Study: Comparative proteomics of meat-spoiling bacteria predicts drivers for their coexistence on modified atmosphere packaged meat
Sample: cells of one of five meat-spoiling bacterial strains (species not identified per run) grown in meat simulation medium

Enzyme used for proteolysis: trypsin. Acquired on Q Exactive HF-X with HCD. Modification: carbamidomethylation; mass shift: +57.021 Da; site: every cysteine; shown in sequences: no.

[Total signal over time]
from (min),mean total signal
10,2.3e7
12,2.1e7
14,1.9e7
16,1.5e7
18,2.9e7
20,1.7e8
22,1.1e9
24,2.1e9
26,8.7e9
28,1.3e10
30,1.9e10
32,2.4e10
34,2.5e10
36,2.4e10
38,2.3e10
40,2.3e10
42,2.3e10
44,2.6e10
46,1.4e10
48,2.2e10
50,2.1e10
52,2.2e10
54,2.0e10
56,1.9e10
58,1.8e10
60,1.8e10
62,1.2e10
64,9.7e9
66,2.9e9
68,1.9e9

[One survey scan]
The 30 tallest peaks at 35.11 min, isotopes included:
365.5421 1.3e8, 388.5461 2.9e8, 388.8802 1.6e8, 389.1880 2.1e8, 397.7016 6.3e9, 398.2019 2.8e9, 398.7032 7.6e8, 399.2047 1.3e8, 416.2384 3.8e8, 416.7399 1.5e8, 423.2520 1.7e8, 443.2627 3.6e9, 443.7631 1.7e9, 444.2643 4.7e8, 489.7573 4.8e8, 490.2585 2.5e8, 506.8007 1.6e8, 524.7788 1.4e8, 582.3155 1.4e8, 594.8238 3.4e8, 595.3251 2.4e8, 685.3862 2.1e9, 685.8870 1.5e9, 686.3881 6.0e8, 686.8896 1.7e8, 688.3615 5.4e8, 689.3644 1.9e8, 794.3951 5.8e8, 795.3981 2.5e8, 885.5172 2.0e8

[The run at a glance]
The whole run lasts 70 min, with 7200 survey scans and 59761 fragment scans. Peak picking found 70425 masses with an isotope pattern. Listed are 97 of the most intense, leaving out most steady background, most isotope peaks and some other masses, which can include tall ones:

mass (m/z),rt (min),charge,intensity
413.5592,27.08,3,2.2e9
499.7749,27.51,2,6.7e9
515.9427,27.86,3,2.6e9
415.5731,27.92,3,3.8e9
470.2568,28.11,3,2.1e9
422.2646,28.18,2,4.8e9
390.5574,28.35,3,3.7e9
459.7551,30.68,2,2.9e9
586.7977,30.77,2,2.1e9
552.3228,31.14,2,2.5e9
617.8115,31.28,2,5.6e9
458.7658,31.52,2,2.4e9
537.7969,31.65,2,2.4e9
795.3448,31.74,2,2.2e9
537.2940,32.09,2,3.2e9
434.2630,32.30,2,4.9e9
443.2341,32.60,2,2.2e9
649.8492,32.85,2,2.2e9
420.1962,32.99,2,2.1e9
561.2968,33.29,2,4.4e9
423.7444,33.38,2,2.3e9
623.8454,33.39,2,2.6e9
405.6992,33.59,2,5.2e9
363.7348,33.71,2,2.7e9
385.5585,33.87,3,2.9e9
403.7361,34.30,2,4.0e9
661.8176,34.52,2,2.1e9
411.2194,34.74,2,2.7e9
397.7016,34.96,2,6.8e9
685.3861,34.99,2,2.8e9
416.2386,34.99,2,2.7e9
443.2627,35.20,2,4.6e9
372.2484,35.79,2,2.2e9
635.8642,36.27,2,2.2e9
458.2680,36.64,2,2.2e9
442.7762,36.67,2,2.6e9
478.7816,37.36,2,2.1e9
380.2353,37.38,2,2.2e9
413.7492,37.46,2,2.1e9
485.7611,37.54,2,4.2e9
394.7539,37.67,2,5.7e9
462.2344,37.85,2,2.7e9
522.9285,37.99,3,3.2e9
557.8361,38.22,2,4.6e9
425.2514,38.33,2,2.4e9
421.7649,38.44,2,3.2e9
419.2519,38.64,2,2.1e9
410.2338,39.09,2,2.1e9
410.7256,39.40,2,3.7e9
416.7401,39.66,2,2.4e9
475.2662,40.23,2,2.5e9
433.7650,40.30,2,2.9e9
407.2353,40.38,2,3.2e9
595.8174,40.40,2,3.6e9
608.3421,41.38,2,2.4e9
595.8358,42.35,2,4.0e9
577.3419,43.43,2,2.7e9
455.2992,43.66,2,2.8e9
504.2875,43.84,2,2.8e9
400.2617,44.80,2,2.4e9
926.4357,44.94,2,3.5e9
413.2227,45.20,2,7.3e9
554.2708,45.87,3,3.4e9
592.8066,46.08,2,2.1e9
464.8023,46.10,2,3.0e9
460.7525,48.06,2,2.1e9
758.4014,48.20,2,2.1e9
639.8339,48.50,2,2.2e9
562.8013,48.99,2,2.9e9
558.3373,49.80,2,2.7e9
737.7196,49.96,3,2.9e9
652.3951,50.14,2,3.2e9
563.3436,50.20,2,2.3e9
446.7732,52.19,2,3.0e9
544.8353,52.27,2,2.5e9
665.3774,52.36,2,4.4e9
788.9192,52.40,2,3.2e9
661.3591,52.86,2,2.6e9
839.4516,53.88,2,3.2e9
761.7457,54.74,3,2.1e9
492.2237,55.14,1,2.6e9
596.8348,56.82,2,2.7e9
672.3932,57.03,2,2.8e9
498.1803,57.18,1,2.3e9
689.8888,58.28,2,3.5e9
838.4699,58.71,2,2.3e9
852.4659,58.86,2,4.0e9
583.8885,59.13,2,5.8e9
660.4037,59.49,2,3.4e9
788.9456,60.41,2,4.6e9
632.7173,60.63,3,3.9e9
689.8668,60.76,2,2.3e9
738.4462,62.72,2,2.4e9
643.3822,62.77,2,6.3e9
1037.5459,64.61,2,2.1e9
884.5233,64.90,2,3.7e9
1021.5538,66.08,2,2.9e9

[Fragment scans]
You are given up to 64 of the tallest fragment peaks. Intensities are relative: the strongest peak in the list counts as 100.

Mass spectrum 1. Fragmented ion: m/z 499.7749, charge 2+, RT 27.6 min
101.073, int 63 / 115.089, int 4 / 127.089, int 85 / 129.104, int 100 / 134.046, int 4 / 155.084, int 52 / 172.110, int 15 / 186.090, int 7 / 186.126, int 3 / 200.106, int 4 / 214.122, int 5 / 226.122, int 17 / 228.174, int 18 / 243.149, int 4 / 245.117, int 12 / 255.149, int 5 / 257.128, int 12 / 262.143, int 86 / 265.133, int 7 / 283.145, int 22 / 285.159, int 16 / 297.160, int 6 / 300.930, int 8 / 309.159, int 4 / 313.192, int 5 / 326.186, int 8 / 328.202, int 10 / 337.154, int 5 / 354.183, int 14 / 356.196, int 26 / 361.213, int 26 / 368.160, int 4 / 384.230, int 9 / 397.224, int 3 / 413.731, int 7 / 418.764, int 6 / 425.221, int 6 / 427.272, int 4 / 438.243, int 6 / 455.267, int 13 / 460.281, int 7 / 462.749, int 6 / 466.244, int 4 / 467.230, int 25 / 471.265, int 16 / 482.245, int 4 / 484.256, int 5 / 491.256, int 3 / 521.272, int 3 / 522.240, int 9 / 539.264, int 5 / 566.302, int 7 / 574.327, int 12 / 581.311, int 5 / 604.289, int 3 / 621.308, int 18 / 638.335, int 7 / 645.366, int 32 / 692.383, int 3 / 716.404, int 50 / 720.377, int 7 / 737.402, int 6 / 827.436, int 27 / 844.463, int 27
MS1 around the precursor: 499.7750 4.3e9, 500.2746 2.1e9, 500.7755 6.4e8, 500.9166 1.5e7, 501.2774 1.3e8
Peptide: GPQAANVVKD
ID confidence: very strong
Peaks accounted for:
101.073, int 63 = Q immonium / 115.089, int 4 = ? / 127.089, int 85 = a2 / 129.104, int 100 = ? / 134.046, int 4 = y1 / 155.084, int 52 = b2 / 172.110, int 15 = int. QA-CO / 186.090, int 7 = int. AN / 186.126, int 3 = int. NV-CO / 200.106, int 4 = int. QA / 214.122, int 5 = int. NV / 226.122, int 17 = int. PQ / 228.174, int 18 = int. VK / 243.149, int 4 = ? / 245.117, int 12 = y2-NH3 / 255.149, int 5 = a3 / 257.128, int 12 = int. AAN / 262.143, int 86 = y2 / 265.133, int 7 = b3-H2O / 283.145, int 22 = b3 / 285.159, int 16 = int. ANV / 297.160, int 6 = int. PQA / 300.930, int 8 = ? / 309.159, int 4 = ? / 313.192, int 5 = int. NVV / 326.186, int 8 = a4 / 328.202, int 10 = ? / 337.154, int 5 = b4-NH3 / 354.183, int 14 = b4 / 356.196, int 26 = int. AANV / 361.213, int 26 = y3 / 368.160, int 4 = ? / 384.230, int 9 = int. ANVV / 397.224, int 3 = a5 / 413.731, int 7 = y8-H2O 2+ / 418.764, int 6 = ? / 425.221, int 6 = b5 / 427.272, int 4 = ? / 438.243, int 6 = ? / 455.267, int 13 = ? / 460.281, int 7 = y4 / 462.749, int 6 = y9-NH3 2+ / 466.244, int 4 = ? / 467.230, int 25 = ? / 471.265, int 16 = y9 2+ / 482.245, int 4 = int. PQAAN / 484.256, int 5 = ? / 491.256, int 3 = parent-NH3 2+ / 521.272, int 3 = ? / 522.240, int 9 = b6-NH3 / 539.264, int 5 = b6 / 566.302, int 7 = ? / 574.327, int 12 = y5 / 581.311, int 5 = int. PQAANV / 604.289, int 3 = ? / 621.308, int 18 = b7-NH3 / 638.335, int 7 = b7 / 645.366, int 32 = y6 / 692.383, int 3 = ? / 716.404, int 50 = y7 / 720.377, int 7 = b8-NH3 / 737.402, int 6 = b8 / 827.436, int 27 = y8-NH3 / 844.463, int 27 = y8

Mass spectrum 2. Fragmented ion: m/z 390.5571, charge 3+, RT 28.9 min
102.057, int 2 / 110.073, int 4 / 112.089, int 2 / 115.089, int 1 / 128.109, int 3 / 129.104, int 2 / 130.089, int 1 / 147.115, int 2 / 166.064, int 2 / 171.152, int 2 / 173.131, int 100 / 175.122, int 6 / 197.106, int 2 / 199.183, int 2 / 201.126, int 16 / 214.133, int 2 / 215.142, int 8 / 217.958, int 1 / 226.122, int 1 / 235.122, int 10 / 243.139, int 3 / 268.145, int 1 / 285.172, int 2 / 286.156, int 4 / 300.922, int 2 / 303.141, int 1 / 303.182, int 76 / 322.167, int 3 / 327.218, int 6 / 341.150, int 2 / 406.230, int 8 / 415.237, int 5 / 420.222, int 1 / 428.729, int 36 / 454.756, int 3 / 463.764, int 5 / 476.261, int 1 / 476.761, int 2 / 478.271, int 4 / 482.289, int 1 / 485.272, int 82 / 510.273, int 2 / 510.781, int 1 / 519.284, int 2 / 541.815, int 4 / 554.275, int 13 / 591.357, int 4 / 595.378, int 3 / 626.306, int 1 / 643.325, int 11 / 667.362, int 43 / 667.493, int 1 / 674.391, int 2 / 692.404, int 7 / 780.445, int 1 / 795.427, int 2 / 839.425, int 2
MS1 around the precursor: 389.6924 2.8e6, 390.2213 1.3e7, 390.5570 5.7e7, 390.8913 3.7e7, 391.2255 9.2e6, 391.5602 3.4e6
Peptide: SLIGRPQDQR
ID confidence: very strong
Peaks accounted for:
102.057, int 2 = ? / 110.073, int 4 = ? / 112.089, int 2 = R-NH3 immonium / 115.089, int 1 = ? / 128.109, int 3 = ? / 129.104, int 2 = ? / 130.089, int 1 = ? / 147.115, int 2 = ? / 166.064, int 2 = ? / 171.152, int 2 = ? / 173.131, int 100 = a2 / 175.122, int 6 = y1 / 197.106, int 2 = ? / 199.183, int 2 = ? / 201.126, int 16 = b2 / 214.133, int 2 = int. GR / 215.142, int 8 = ? / 217.958, int 1 = ? / 226.122, int 1 = int. PQ / 235.122, int 10 = ? / 243.139, int 3 = ? / 268.145, int 1 = ? / 285.172, int 2 = y2-H2O / 286.156, int 4 = y2-NH3 / 300.922, int 2 = ? / 303.141, int 1 = ? / 303.182, int 76 = y2 / 322.167, int 3 = y5 2+ / 327.218, int 6 = int. IGR / 341.150, int 2 = int. PQD / 406.230, int 8 = ? / 415.237, int 5 = ? / 420.222, int 1 = ? / 428.729, int 36 = y7 2+ / 454.756, int 3 = ? / 463.764, int 5 = ? / 476.261, int 1 = ? / 476.761, int 2 = y8-NH3 2+ / 478.271, int 4 = ? / 482.289, int 1 = ? / 485.272, int 82 = y8 2+ / 510.273, int 2 = ? / 510.781, int 1 = ? / 519.284, int 2 = ? / 541.815, int 4 = y9 2+ / 554.275, int 13 = ? / 591.357, int 4 = ? / 595.378, int 3 = ? / 626.306, int 1 = ? / 643.325, int 11 = y5 / 667.362, int 43 = ? / 667.493, int 1 = ? / 674.391, int 2 = ? / 692.404, int 7 = ? / 780.445, int 1 = ? / 795.427, int 2 = ? / 839.425, int 2 = y7-NH3

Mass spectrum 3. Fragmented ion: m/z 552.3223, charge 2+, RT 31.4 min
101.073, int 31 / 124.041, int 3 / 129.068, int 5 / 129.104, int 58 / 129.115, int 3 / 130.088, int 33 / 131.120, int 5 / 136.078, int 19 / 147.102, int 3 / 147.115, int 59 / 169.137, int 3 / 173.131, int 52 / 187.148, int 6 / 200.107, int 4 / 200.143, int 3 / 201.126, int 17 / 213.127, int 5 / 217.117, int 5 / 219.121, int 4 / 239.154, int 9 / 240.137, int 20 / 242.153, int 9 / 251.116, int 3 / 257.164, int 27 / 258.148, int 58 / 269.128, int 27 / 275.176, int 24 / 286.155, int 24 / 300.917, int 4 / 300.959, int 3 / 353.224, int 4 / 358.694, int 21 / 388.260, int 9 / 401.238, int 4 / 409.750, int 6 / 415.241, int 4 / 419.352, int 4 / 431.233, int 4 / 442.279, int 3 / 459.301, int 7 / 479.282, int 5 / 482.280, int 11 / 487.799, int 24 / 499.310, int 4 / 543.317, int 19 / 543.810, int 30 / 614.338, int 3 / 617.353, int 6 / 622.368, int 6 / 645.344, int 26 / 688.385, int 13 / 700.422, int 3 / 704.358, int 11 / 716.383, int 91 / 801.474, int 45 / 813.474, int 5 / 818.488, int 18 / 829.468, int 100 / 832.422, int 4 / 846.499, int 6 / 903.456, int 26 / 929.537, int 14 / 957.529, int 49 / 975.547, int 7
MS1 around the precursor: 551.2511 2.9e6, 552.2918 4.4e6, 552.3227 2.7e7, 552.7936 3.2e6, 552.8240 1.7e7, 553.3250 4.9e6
Peptide: ERPVYALQK
ID confidence: very strong
Peaks accounted for:
101.073, int 31 = Q immonium / 124.041, int 3 = ? / 129.068, int 5 = ? / 129.104, int 58 = y1-H2O / 129.115, int 3 = R immonium / 130.088, int 33 = y1-NH3 / 131.120, int 5 = ? / 136.078, int 19 = Y immonium / 147.102, int 3 = ? / 147.115, int 59 = y1 / 169.137, int 3 = ? / 173.131, int 52 = ? / 187.148, int 6 = ? / 200.107, int 4 = ? / 200.143, int 3 = ? / 201.126, int 17 = ? / 213.127, int 5 = ? / 217.117, int 5 = ? / 219.121, int 4 = ? / 239.154, int 9 = ? / 240.137, int 20 = ? / 242.153, int 9 = int. LQ / 251.116, int 3 = ? / 257.164, int 27 = y2-H2O / 258.148, int 58 = y2-NH3 / 269.128, int 27 = b2-NH3 / 275.176, int 24 = y2 / 286.155, int 24 = b2 / 300.917, int 4 = ? / 300.959, int 3 = ? / 353.224, int 4 = ? / 358.694, int 21 = b6 2+ / 388.260, int 9 = y3 / 401.238, int 4 = y7-NH3 2+ / 409.750, int 6 = y7 2+ / 415.241, int 4 = b7 2+ / 419.352, int 4 = ? / 431.233, int 4 = int. PVYA / 442.279, int 3 = ? / 459.301, int 7 = y4 / 479.282, int 5 = y8-NH3 2+ / 482.280, int 11 = b4 / 487.799, int 24 = y8 2+ / 499.310, int 4 = ? / 543.317, int 19 = parent-H2O 2+ / 543.810, int 30 = parent-NH3 2+ / 614.338, int 3 = ? / 617.353, int 6 = a5 / 622.368, int 6 = y5 / 645.344, int 26 = b5 / 688.385, int 13 = a6 / 700.422, int 3 = ? / 704.358, int 11 = ? / 716.383, int 91 = b6 / 801.474, int 45 = a7 / 813.474, int 5 = ? / 818.488, int 18 = y7 / 829.468, int 100 = b7 / 832.422, int 4 = ? / 846.499, int 6 = ? / 903.456, int 26 = ? / 929.537, int 14 = a8 / 957.529, int 49 = b8 / 975.547, int 7 = ?

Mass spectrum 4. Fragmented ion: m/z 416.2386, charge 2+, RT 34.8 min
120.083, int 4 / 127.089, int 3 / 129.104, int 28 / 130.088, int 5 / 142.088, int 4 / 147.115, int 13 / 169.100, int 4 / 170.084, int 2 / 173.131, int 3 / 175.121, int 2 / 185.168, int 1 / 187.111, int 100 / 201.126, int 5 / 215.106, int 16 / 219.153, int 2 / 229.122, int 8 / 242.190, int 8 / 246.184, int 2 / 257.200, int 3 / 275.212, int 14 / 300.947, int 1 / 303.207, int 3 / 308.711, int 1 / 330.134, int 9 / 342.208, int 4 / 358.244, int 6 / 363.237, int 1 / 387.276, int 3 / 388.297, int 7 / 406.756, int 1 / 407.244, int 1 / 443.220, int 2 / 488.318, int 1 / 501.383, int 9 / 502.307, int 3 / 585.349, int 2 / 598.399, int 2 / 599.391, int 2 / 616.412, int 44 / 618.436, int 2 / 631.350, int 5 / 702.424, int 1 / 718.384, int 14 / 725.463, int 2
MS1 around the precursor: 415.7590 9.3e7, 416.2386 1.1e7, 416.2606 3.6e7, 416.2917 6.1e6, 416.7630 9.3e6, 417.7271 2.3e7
Peptide: ISEDVIR
ID confidence: strong
Peaks accounted for:
120.083, int 4 = ? / 127.089, int 3 = ? / 129.104, int 28 = ? / 130.088, int 5 = ? / 142.088, int 4 = ? / 147.115, int 13 = ? / 169.100, int 4 = ? / 170.084, int 2 = ? / 173.131, int 3 = a2 / 175.121, int 2 = y1 / 185.168, int 1 = ? / 187.111, int 100 = ? / 201.126, int 5 = b2 / 215.106, int 16 = ? / 219.153, int 2 = ? / 229.122, int 8 = ? / 242.190, int 8 = ? / 246.184, int 2 = ? / 257.200, int 3 = ? / 275.212, int 14 = ? / 300.947, int 1 = ? / 303.207, int 3 = ? / 308.711, int 1 = ? / 330.134, int 9 = ? / 342.208, int 4 = ? / 358.244, int 6 = ? / 363.237, int 1 = ? / 387.276, int 3 = y3 / 388.297, int 7 = ? / 406.756, int 1 = ? / 407.244, int 1 = ? / 443.220, int 2 = ? / 488.318, int 1 = ? / 501.383, int 9 = ? / 502.307, int 3 = y4 / 585.349, int 2 = ? / 598.399, int 2 = ? / 599.391, int 2 = ? / 616.412, int 44 = ? / 618.436, int 2 = ? / 631.350, int 5 = y5 / 702.424, int 1 = ? / 718.384, int 14 = y6 / 725.463, int 2 = ?
Apparently also in the isolation window: DVDLLKK (2+), giving y1 = 147.115, b2 = 215.106, y2 = 275.212, b3 = 330.134, y3 = 388.297, b4 = 443.220, y4 = 501.383, y5 = 616.412

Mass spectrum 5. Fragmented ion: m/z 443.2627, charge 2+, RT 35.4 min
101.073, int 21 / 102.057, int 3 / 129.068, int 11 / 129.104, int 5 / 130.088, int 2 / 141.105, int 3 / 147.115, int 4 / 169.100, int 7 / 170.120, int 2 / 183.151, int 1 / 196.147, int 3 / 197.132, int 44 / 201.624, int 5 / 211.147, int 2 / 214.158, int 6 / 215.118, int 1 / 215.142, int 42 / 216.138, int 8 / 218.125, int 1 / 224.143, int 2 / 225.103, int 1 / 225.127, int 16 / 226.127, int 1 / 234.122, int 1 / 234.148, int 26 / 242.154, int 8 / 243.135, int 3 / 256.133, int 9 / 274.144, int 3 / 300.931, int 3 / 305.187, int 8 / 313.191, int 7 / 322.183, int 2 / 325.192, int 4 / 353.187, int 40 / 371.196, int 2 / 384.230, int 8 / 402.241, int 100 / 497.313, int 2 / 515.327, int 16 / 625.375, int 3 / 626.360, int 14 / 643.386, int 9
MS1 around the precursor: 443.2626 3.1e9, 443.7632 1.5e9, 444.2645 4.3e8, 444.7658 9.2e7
Peptide: EIQIPASK
ID confidence: very strong
Peaks accounted for:
101.073, int 21 = Q immonium / 102.057, int 3 = a1 / 129.068, int 11 = ? / 129.104, int 5 = y1-H2O / 130.088, int 2 = y1-NH3 / 141.105, int 3 = int. PA-CO / 147.115, int 4 = y1 / 169.100, int 7 = int. PA / 170.120, int 2 = ? / 183.151, int 1 = int. IP-CO / 196.147, int 3 = ? / 197.132, int 44 = ? / 201.624, int 5 = y4 2+ / 211.147, int 2 = int. IP / 214.158, int 6 = int. IQ-CO / 215.118, int 1 = ? / 215.142, int 42 = a2 / 216.138, int 8 = y2-H2O / 218.125, int 1 = ? / 224.143, int 2 = ? / 225.103, int 1 = ? / 225.127, int 16 = b2-H2O / 226.127, int 1 = ? / 234.122, int 1 = ? / 234.148, int 26 = y2 / 242.154, int 8 = int. IQ / 243.135, int 3 = b2 / 256.133, int 9 = int. PAS / 274.144, int 3 = ? / 300.931, int 3 = ? / 305.187, int 8 = y3 / 313.191, int 7 = y6-H2O 2+ / 322.183, int 2 = ? / 325.192, int 4 = ? / 353.187, int 40 = b3-H2O / 371.196, int 2 = b3 / 384.230, int 8 = y4-H2O / 402.241, int 100 = y4 / 497.313, int 2 = y5-H2O / 515.327, int 16 = y5 / 625.375, int 3 = y6-H2O / 626.360, int 14 = y6-NH3 / 643.386, int 9 = y6

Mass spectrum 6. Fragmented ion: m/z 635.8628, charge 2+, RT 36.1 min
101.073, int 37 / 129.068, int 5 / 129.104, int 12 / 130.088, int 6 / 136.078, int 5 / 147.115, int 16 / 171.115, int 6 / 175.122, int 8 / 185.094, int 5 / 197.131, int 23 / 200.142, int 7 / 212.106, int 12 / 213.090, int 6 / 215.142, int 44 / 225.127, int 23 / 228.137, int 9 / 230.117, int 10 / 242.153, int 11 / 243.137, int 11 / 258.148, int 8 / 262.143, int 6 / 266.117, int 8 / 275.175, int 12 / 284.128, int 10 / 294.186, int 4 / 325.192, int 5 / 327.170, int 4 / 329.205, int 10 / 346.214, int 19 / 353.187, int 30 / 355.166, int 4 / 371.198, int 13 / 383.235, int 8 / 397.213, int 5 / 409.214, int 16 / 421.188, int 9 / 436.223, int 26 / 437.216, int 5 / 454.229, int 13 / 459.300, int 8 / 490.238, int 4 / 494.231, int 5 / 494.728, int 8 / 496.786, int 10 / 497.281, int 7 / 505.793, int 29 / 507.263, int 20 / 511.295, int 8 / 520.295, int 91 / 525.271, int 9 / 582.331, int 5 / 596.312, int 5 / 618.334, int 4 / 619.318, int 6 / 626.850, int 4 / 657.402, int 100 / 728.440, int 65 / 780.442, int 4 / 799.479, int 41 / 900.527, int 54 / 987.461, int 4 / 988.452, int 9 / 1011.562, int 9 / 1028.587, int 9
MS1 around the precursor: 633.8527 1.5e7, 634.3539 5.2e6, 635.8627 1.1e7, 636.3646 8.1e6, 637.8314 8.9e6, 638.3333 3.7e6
Peptide: ELQTAAPTLAQK
ID confidence: very strong
Peaks accounted for:
101.073, int 37 = Q immonium / 129.068, int 5 = ? / 129.104, int 12 = y1-H2O / 130.088, int 6 = y1-NH3 / 136.078, int 5 = ? / 147.115, int 16 = y1 / 171.115, int 6 = ? / 175.122, int 8 = ? / 185.094, int 5 = ? / 197.131, int 23 = ? / 200.142, int 7 = ? / 212.106, int 12 = int. QT-H2O / 213.090, int 6 = ? / 215.142, int 44 = a2 / 225.127, int 23 = b2-H2O / 228.137, int 9 = ? / 230.117, int 10 = int. QT / 242.153, int 11 = int. LQ / 243.137, int 11 = b2 / 258.148, int 8 = y2-NH3 / 262.143, int 6 = ? / 266.117, int 8 = ? / 275.175, int 12 = y2 / 284.128, int 10 = ? / 294.186, int 4 = ? / 325.192, int 5 = ? / 327.170, int 4 = ? / 329.205, int 10 = y6 2+ / 346.214, int 19 = y3 / 353.187, int 30 = b3-H2O / 355.166, int 4 = ? / 371.198, int 13 = b3 / 383.235, int 8 = int. APTL / 397.213, int 5 = ? / 409.214, int 16 = ? / 421.188, int 9 = ? / 436.223, int 26 = ? / 437.216, int 5 = ? / 454.229, int 13 = ? / 459.300, int 8 = y4 / 490.238, int 4 = ? / 494.231, int 5 = ? / 494.728, int 8 = ? / 496.786, int 10 = ? / 497.281, int 7 = ? / 505.793, int 29 = y10-H2O 2+ / 507.263, int 20 = ? / 511.295, int 8 = int. PTLAQ / 520.295, int 91 = ? / 525.271, int 9 = b5-H2O / 582.331, int 5 = ? / 596.312, int 5 = b6-H2O / 618.334, int 4 = ? / 619.318, int 6 = ? / 626.850, int 4 = ? / 657.402, int 100 = y6 / 728.440, int 65 = y7 / 780.442, int 4 = ? / 799.479, int 41 = y8 / 900.527, int 54 = y9 / 987.461, int 4 = ? / 988.452, int 9 = ? / 1011.562, int 9 = y10-NH3 / 1028.587, int 9 = y10

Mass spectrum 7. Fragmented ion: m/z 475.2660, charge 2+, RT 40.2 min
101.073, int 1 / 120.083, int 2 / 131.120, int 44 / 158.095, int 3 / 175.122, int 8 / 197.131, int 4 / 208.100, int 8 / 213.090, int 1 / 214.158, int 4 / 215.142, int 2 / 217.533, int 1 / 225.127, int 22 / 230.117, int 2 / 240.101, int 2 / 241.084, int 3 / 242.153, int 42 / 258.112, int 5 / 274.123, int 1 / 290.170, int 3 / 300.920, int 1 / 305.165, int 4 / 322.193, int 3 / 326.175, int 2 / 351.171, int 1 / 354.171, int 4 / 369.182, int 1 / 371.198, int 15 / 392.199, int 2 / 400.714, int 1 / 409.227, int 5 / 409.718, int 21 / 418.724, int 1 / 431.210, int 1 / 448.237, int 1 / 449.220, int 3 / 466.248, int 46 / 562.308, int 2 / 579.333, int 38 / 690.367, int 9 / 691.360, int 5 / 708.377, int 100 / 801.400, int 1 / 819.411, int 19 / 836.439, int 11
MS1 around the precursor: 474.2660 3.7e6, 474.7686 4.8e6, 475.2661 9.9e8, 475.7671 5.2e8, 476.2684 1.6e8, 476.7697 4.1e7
Peptide: LQEIGSFR
ID confidence: very strong
Peaks accounted for:
101.073, int 1 = Q immonium / 120.083, int 2 = F immonium / 131.120, int 44 = ? / 158.095, int 3 = y1-NH3 / 175.122, int 8 = y1 / 197.131, int 4 = ? / 208.100, int 8 = ? / 213.090, int 1 = ? / 214.158, int 4 = a2 / 215.142, int 2 = ? / 217.533, int 1 = ? / 225.127, int 22 = b2-NH3 / 230.117, int 2 = int. QE-CO / 240.101, int 2 = int. QE-H2O / 241.084, int 3 = ? / 242.153, int 42 = b2 / 258.112, int 5 = int. QE / 274.123, int 1 = ? / 290.170, int 3 = y5 2+ / 300.920, int 1 = ? / 305.165, int 4 = y2-NH3 / 322.193, int 3 = y2 / 326.175, int 2 = ? / 351.171, int 1 = ? / 354.171, int 4 = b3-NH3 / 369.182, int 1 = ? / 371.198, int 15 = b3 / 392.199, int 2 = y3-NH3 / 400.714, int 1 = ? / 409.227, int 5 = y3 / 409.718, int 21 = y7-H2O 2+ / 418.724, int 1 = y7 2+ / 431.210, int 1 = ? / 448.237, int 1 = y4-H2O / 449.220, int 3 = y4-NH3 / 466.248, int 46 = y4 / 562.308, int 2 = y5-NH3 / 579.333, int 38 = y5 / 690.367, int 9 = y6-H2O / 691.360, int 5 = ? / 708.377, int 100 = y6 / 801.400, int 1 = ? / 819.411, int 19 = y7-NH3 / 836.439, int 11 = y7

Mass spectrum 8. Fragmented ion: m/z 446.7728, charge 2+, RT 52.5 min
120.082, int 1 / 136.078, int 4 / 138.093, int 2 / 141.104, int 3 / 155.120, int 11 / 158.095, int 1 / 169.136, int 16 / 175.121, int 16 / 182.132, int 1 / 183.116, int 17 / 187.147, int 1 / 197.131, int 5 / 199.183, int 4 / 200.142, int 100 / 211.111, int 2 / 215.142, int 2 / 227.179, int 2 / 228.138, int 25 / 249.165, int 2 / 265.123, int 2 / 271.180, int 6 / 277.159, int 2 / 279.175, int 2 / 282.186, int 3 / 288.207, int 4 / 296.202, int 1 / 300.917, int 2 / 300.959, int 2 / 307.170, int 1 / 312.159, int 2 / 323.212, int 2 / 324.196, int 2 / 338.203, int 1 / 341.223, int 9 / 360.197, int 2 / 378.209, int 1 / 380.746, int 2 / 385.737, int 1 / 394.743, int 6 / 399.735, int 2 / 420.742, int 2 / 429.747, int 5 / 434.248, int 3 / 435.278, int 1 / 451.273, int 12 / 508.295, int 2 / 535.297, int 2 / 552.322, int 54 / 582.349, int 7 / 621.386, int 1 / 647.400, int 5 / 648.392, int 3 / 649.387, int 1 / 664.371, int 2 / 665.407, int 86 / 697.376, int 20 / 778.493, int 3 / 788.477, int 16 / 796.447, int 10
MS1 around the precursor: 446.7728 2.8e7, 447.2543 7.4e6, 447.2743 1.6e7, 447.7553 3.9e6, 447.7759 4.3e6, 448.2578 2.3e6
Peptide: NLLTYLR
ID confidence: very strong
Peaks accounted for:
120.082, int 1 = ? / 136.078, int 4 = Y immonium / 138.093, int 2 = ? / 141.104, int 3 = ? / 155.120, int 11 = ? / 158.095, int 1 = y1-NH3 / 169.136, int 16 = ? / 175.121, int 16 = y1 / 182.132, int 1 = ? / 183.116, int 17 = ? / 187.147, int 1 = int. LT-CO / 197.131, int 5 = int. LT-H2O / 199.183, int 4 = int. LL-CO / 200.142, int 100 = a2 / 211.111, int 2 = b2-NH3 / 215.142, int 2 = int. LT / 227.179, int 2 = int. LL / 228.138, int 25 = b2 / 249.165, int 2 = int. YL-CO / 265.123, int 2 = int. TY / 271.180, int 6 = y2-NH3 / 277.159, int 2 = int. YL / 279.175, int 2 = ? / 282.186, int 3 = ? / 288.207, int 4 = y2 / 296.202, int 1 = ? / 300.917, int 2 = ? / 300.959, int 2 = ? / 307.170, int 1 = ? / 312.159, int 2 = ? / 323.212, int 2 = b3-H2O / 324.196, int 2 = b3-NH3 / 338.203, int 1 = ? / 341.223, int 9 = b3 / 360.197, int 2 = int. LTY-H2O / 378.209, int 1 = int. LTY / 380.746, int 2 = y6-H2O 2+ / 385.737, int 1 = ? / 394.743, int 6 = ? / 399.735, int 2 = ? / 420.742, int 2 = ? / 429.747, int 5 = ? / 434.248, int 3 = y3-NH3 / 435.278, int 1 = ? / 451.273, int 12 = y3 / 508.295, int 2 = ? / 535.297, int 2 = y4-NH3 / 552.322, int 54 = y4 / 582.349, int 7 = ? / 621.386, int 1 = ? / 647.400, int 5 = y5-H2O / 648.392, int 3 = ? / 649.387, int 1 = ? / 664.371, int 2 = ? / 665.407, int 86 = y5 / 697.376, int 20 = ? / 778.493, int 3 = y6 / 788.477, int 16 = ? / 796.447, int 10 = ?

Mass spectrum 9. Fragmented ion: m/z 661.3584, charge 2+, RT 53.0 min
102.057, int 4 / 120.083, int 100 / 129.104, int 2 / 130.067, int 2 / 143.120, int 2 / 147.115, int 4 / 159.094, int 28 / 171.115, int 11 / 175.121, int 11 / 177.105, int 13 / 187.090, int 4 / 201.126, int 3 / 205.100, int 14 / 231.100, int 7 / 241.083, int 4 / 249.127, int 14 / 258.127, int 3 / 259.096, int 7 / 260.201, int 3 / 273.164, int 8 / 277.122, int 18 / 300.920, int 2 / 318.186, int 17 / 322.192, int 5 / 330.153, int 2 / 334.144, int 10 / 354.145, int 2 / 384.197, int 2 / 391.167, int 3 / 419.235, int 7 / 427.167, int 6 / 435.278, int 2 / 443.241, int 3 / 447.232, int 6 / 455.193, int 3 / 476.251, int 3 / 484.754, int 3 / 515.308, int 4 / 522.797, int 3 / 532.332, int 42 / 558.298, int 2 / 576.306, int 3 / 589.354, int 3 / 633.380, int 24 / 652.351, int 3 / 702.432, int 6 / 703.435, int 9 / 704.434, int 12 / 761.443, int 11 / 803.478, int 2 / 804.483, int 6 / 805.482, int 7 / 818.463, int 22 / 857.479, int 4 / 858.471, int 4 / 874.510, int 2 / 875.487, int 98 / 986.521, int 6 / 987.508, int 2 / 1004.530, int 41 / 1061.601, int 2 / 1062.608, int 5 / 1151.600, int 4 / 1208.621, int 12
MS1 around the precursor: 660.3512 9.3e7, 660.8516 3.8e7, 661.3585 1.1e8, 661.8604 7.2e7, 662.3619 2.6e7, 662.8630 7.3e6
Peptide: LGFEGGQTPLFR
ID confidence: very strong
Peaks accounted for:
102.057, int 4 = E immonium / 120.083, int 100 = F immonium / 129.104, int 2 = ? / 130.067, int 2 = ? / 143.120, int 2 = a2 / 147.115, int 4 = ? / 159.094, int 28 = ? / 171.115, int 11 = b2 / 175.121, int 11 = y1 / 177.105, int 13 = int. GF-CO / 187.090, int 4 = ? / 201.126, int 3 = ? / 205.100, int 14 = int. GF / 231.100, int 7 = ? / 241.083, int 4 = ? / 249.127, int 14 = int. FE-CO / 258.127, int 3 = ? / 259.096, int 7 = ? / 260.201, int 3 = ? / 273.164, int 8 = ? / 277.122, int 18 = int. FE / 300.920, int 2 = ? / 318.186, int 17 = b3 / 322.192, int 5 = y2 / 330.153, int 2 = ? / 334.144, int 10 = int. GFE / 354.145, int 2 = ? / 384.197, int 2 = ? / 391.167, int 3 = int. GFEG / 419.235, int 7 = a4 / 427.167, int 6 = ? / 435.278, int 2 = y3 / 443.241, int 3 = ? / 447.232, int 6 = b4 / 455.193, int 3 = ? / 476.251, int 3 = ? / 484.754, int 3 = ? / 515.308, int 4 = y4-NH3 / 522.797, int 3 = ? / 532.332, int 42 = y4 / 558.298, int 2 = ? / 576.306, int 3 = y10 2+ / 589.354, int 3 = ? / 633.380, int 24 = y5 / 652.351, int 3 = parent-H2O 2+ / 702.432, int 6 = ? / 703.435, int 9 = ? / 704.434, int 12 = ? / 761.443, int 11 = y6 / 803.478, int 2 = ? / 804.483, int 6 = ? / 805.482, int 7 = ? / 818.463, int 22 = y7 / 857.479, int 4 = y8-H2O / 858.471, int 4 = ? / 874.510, int 2 = ? / 875.487, int 98 = y8 / 986.521, int 6 = y9-H2O / 987.508, int 2 = y9-NH3 / 1004.530, int 41 = y9 / 1061.601, int 2 = ? / 1062.608, int 5 = ? / 1151.600, int 4 = y10 / 1208.621, int 12 = y11

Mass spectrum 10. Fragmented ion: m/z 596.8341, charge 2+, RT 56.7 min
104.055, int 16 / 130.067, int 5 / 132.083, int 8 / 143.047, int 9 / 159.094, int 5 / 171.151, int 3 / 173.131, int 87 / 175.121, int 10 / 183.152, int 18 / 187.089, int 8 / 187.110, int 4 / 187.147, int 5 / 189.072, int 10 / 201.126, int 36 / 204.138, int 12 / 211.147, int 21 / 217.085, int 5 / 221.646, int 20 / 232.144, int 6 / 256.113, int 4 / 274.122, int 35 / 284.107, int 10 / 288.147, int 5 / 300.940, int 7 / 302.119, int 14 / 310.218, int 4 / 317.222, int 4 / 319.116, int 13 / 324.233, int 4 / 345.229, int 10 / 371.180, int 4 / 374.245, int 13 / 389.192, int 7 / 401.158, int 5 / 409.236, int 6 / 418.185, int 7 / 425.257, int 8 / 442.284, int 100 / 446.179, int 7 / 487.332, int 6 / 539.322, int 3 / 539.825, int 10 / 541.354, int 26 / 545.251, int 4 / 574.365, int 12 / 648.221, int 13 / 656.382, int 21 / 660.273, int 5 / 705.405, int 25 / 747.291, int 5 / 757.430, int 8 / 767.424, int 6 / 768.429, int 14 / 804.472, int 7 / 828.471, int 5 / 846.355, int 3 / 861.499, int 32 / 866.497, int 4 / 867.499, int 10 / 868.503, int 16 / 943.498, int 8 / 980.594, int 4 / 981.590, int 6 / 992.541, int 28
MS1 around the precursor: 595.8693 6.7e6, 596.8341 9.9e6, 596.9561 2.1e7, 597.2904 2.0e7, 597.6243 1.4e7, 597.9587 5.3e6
Peptide: SIMGVMSLGIGK
ID confidence: very strong
Peaks accounted for:
104.055, int 16 = M immonium / 130.067, int 5 = ? / 132.083, int 8 = ? / 143.047, int 9 = ? / 159.094, int 5 = ? / 171.151, int 3 = ? / 173.131, int 87 = a2 / 175.121, int 10 = ? / 183.152, int 18 = ? / 187.089, int 8 = ? / 187.110, int 4 = y2-NH3 / 187.147, int 5 = ? / 189.072, int 10 = ? / 201.126, int 36 = b2 / 204.138, int 12 = y2 / 211.147, int 21 = ? / 217.085, int 5 = ? / 221.646, int 20 = ? / 232.144, int 6 = ? / 256.113, int 4 = ? / 274.122, int 35 = ? / 284.107, int 10 = ? / 288.147, int 5 = ? / 300.940, int 7 = ? / 302.119, int 14 = ? / 310.218, int 4 = ? / 317.222, int 4 = y3 / 319.116, int 13 = ? / 324.233, int 4 = ? / 345.229, int 10 = ? / 371.180, int 4 = b4-H2O / 374.245, int 13 = y4 / 389.192, int 7 = b4 / 401.158, int 5 = ? / 409.236, int 6 = ? / 418.185, int 7 = ? / 425.257, int 8 = ? / 442.284, int 100 = ? / 446.179, int 7 = ? / 487.332, int 6 = y5 / 539.322, int 3 = ? / 539.825, int 10 = ? / 541.354, int 26 = ? / 545.251, int 4 = ? / 574.365, int 12 = y6 / 648.221, int 13 = ? / 656.382, int 21 = ? / 660.273, int 5 = ? / 705.405, int 25 = y7 / 747.291, int 5 = ? / 757.430, int 8 = ? / 767.424, int 6 = ? / 768.429, int 14 = ? / 804.472, int 7 = y8 / 828.471, int 5 = ? / 846.355, int 3 = ? / 861.499, int 32 = y9 / 866.497, int 4 = ? / 867.499, int 10 = ? / 868.503, int 16 = ? / 943.498, int 8 = ? / 980.594, int 4 = ? / 981.590, int 6 = ? / 992.541, int 28 = y10

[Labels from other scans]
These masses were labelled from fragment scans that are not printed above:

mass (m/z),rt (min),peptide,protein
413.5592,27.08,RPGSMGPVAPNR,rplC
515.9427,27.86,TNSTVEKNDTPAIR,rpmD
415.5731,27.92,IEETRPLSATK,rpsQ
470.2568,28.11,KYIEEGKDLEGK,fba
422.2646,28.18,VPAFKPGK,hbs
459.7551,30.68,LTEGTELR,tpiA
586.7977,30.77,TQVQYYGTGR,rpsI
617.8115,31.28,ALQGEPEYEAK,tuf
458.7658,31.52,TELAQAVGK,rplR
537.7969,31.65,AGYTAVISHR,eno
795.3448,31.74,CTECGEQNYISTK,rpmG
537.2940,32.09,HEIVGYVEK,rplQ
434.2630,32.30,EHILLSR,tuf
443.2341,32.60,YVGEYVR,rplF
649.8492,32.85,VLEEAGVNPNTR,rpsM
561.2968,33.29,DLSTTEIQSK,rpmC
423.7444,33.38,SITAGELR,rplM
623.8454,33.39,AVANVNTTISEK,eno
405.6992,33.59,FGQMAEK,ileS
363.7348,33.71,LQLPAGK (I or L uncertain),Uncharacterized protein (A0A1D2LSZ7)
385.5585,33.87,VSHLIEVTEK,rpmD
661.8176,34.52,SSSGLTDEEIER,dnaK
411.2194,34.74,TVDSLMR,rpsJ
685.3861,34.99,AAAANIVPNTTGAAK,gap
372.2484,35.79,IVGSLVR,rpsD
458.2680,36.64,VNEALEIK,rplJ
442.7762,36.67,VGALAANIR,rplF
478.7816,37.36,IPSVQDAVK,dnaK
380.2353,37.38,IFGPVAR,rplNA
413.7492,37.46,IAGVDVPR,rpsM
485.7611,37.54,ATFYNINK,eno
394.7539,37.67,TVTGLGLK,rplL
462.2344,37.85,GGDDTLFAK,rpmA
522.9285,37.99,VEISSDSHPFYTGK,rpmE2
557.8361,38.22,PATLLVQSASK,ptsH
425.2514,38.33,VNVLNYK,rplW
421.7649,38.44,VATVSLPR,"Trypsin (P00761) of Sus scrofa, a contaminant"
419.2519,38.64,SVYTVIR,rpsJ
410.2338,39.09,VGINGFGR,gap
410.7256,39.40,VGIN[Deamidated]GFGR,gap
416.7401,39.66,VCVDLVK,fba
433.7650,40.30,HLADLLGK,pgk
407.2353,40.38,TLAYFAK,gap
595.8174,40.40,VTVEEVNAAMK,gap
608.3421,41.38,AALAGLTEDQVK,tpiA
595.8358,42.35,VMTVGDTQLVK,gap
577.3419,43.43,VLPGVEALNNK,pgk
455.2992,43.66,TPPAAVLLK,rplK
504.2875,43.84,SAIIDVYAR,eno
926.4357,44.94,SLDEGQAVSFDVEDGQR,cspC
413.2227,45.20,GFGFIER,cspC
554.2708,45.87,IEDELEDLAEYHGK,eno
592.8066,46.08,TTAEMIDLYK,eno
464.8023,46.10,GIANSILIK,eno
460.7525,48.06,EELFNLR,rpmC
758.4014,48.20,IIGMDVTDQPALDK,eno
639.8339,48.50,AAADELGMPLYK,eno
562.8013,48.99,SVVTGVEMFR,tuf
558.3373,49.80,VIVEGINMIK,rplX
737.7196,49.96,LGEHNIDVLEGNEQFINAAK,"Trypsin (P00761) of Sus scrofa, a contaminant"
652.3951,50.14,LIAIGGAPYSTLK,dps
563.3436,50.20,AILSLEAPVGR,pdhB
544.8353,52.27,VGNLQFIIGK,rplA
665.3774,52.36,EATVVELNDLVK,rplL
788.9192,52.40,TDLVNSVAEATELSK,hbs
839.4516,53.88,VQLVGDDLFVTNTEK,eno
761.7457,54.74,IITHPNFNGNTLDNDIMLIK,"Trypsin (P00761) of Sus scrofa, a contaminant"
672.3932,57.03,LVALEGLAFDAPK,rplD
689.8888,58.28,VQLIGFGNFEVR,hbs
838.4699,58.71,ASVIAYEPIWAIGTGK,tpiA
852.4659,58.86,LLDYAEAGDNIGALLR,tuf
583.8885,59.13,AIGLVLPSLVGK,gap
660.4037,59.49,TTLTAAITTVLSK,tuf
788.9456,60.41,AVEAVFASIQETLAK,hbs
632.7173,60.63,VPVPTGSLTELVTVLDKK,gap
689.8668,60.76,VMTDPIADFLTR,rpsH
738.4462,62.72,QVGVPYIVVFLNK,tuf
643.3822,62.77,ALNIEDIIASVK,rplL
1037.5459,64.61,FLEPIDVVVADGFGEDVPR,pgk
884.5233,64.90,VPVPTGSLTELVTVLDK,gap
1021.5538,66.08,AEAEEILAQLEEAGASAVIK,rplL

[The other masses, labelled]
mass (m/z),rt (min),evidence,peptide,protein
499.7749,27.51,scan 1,GPQAANVVKD,cspC
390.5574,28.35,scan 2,SLIGRPQDQR,rpmD
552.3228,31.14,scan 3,ERPVYALQK,rplQ
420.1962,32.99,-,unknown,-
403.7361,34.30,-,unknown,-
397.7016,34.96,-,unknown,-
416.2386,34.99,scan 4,ISEDVIR,rpsF
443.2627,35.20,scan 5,EIQIPASK,hbs
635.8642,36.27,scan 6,ELQTAAPTLAQK,pdhA
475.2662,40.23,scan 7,LQEIGSFR,rpsM
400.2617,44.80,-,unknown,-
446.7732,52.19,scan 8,NLLTYLR,rpsO
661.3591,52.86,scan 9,LGFEGGQTPLFR,rplO
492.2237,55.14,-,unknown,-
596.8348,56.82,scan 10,SIMGVMSLGIGK,ptsH
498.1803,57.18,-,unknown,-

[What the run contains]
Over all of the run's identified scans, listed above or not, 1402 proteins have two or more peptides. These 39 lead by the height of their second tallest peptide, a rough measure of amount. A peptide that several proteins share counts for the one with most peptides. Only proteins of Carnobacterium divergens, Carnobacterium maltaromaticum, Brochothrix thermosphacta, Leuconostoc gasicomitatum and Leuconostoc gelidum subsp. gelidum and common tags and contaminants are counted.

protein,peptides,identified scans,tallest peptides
"Cold-shock protein (cspC, A0A1D2KNC0)",20,141,7.3e9 6.7e9 3.5e9
"Large ribosomal subunit protein bL12 (rplL, A0A1D2L462)",12,87,6.3e9 5.7e9 4.4e9
"Elongation factor Tu (tuf, A0A1D2KGU1)",71,342,5.6e9 4.9e9 4.0e9
"HU family DNA-binding protein (hbs, A0A1D2JWY2)",22,116,4.8e9 4.6e9 4.6e9
"Glyceraldehyde-3-phosphate dehydrogenase (gap, A0A1D2K175)",53,266,5.8e9 4.0e9 3.9e9
"Enolase (eno, A0A1D2K5L8)",49,220,4.2e9 3.4e9 3.2e9
"Trypsin (P00761, Sus scrofa), a common contaminant",17,70,4.1e9 3.2e9 2.9e9
"Large ribosomal subunit protein uL29 (rpmC, A0A1D2L5H8)",8,30,4.4e9 3.1e9 2.1e9
"Large ribosomal subunit protein uL30 (rpmD, A0A1D2L5G8)",12,58,3.7e9 2.9e9 2.6e9
"Phosphoglycerate kinase (pgk, A0A1D2KJJ8)",47,215,2.9e9 2.7e9 2.1e9
"Phosphocarrier protein HPr (ptsH, A0A1D2KKG1)",13,95,4.6e9 2.7e9 1.8e9
"Large ribosomal subunit protein bL17 (rplQ, A0A1D2LJE7)",9,23,3.2e9 2.5e9 1.9e9
"Triosephosphate isomerase (tpiA, A0A1D2K0X9)",25,89,2.9e9 2.4e9 2.3e9
"Large ribosomal subunit protein uL6 (rplF, A0A1D2LJB4)",15,53,2.6e9 2.2e9 1.9e9
"Small ribosomal subunit protein uS13 (rpsM, A0A1D2JVK1)",13,23,2.5e9 2.2e9 2.1e9
"Chaperone protein DnaK (dnaK, A0A1D2KP24)",58,186,2.1e9 2.1e9 2.0e9
"Fructose-1,6-bisphosphate aldolase, class II (fba, A0A1D2LKQ5)",20,82,2.4e9 2.1e9 2.0e9
"Small ribosomal subunit protein uS10 (rpsJ, A0A1D2KGY6)",9,33,2.7e9 2.1e9 1.9e9
"Alpha-ketoacid dehydrogenase subunit beta (pdhB, A0A1D2LSI4)",38,112,2.3e9 2.0e9 1.9e9
"Pyruvate dehydrogenase E1 component subunit alpha (pdhA, A0A1D2LH44)",32,109,2.2e9 2.0e9 1.9e9
"Large ribosomal subunit protein bL27 (rpmA, A0A1D2LZK1)",6,35,2.7e9 2.0e9 1.8e9
"Large ribosomal subunit protein uL24 (rplX, A0A1D2JVC5)",12,33,2.7e9 2.0e9 4.8e8
"Small ribosomal subunit protein uS4 (rpsD, A0A1D2KMZ7)",23,91,2.2e9 1.9e9 1.9e9
"Large ribosomal subunit protein uL4 (rplD, A0A1D2KCZ3)",16,83,2.8e9 1.9e9 1.4e9
"Small ribosomal subunit protein uS8 (rpsH, A0A1D2LJB2)",16,54,2.3e9 1.9e9 1.2e9
"Large ribosomal subunit protein uL13 (rplM, A0A1D2KUI6)",17,42,2.3e9 1.9e9 1.9e9
"Small ribosomal subunit protein uS2 (rpsB, A0A1D2K665)",29,102,2.0e9 1.8e9 1.4e9
"Large ribosomal subunit protein bL31B (rpmE2, A0A1D2LJ72)",13,66,3.2e9 1.8e9 8.8e8
"Large ribosomal subunit protein uL1 (rplA, A0A1D2KCY2)",13,62,2.5e9 1.8e9 1.7e9
"Small ribosomal subunit protein uS17 (rpsQ, A0A1D2KD04)",11,33,3.8e9 1.8e9 1.0e9
"Large ribosomal subunit protein uL11 (rplK, A0A1D2L494)",7,29,2.8e9 1.8e9 1.4e9
"Dihydrolipoyl dehydrogenase (lpdA, A0A1D2LH46)",38,154,1.9e9 1.7e9 1.4e9
"Large ribosomal subunit protein uL5 (rplE, A0A1D2KUG4)",23,86,1.8e9 1.7e9 1.7e9
"Small ribosomal subunit protein uS5 (rpsE, A0A1D2L5F4)",26,78,1.7e9 1.7e9 1.6e9
"Large ribosomal subunit protein uL10 (rplJ, A0A1D2L463)",14,58,2.2e9 1.7e9 1.0e9
"Large ribosomal subunit protein uL23 (rplW, A0A1D2LV84)",9,22,2.4e9 1.7e9 1.4e9
"Pyruvate kinase (pyk, A0A1D2LXA8)",42,123,1.9e9 1.6e9 1.5e9
"Large ribosomal subunit protein uL2 (rplB, A0A1D2JV97)",31,94,1.6e9 1.6e9 1.5e9
"Dihydrolipoamide acetyltransferase component of pyruvate dehydrogenase complex (pdhC, A0A2X0S2Z0)",32,87,1.9e9 1.6e9 1.3e9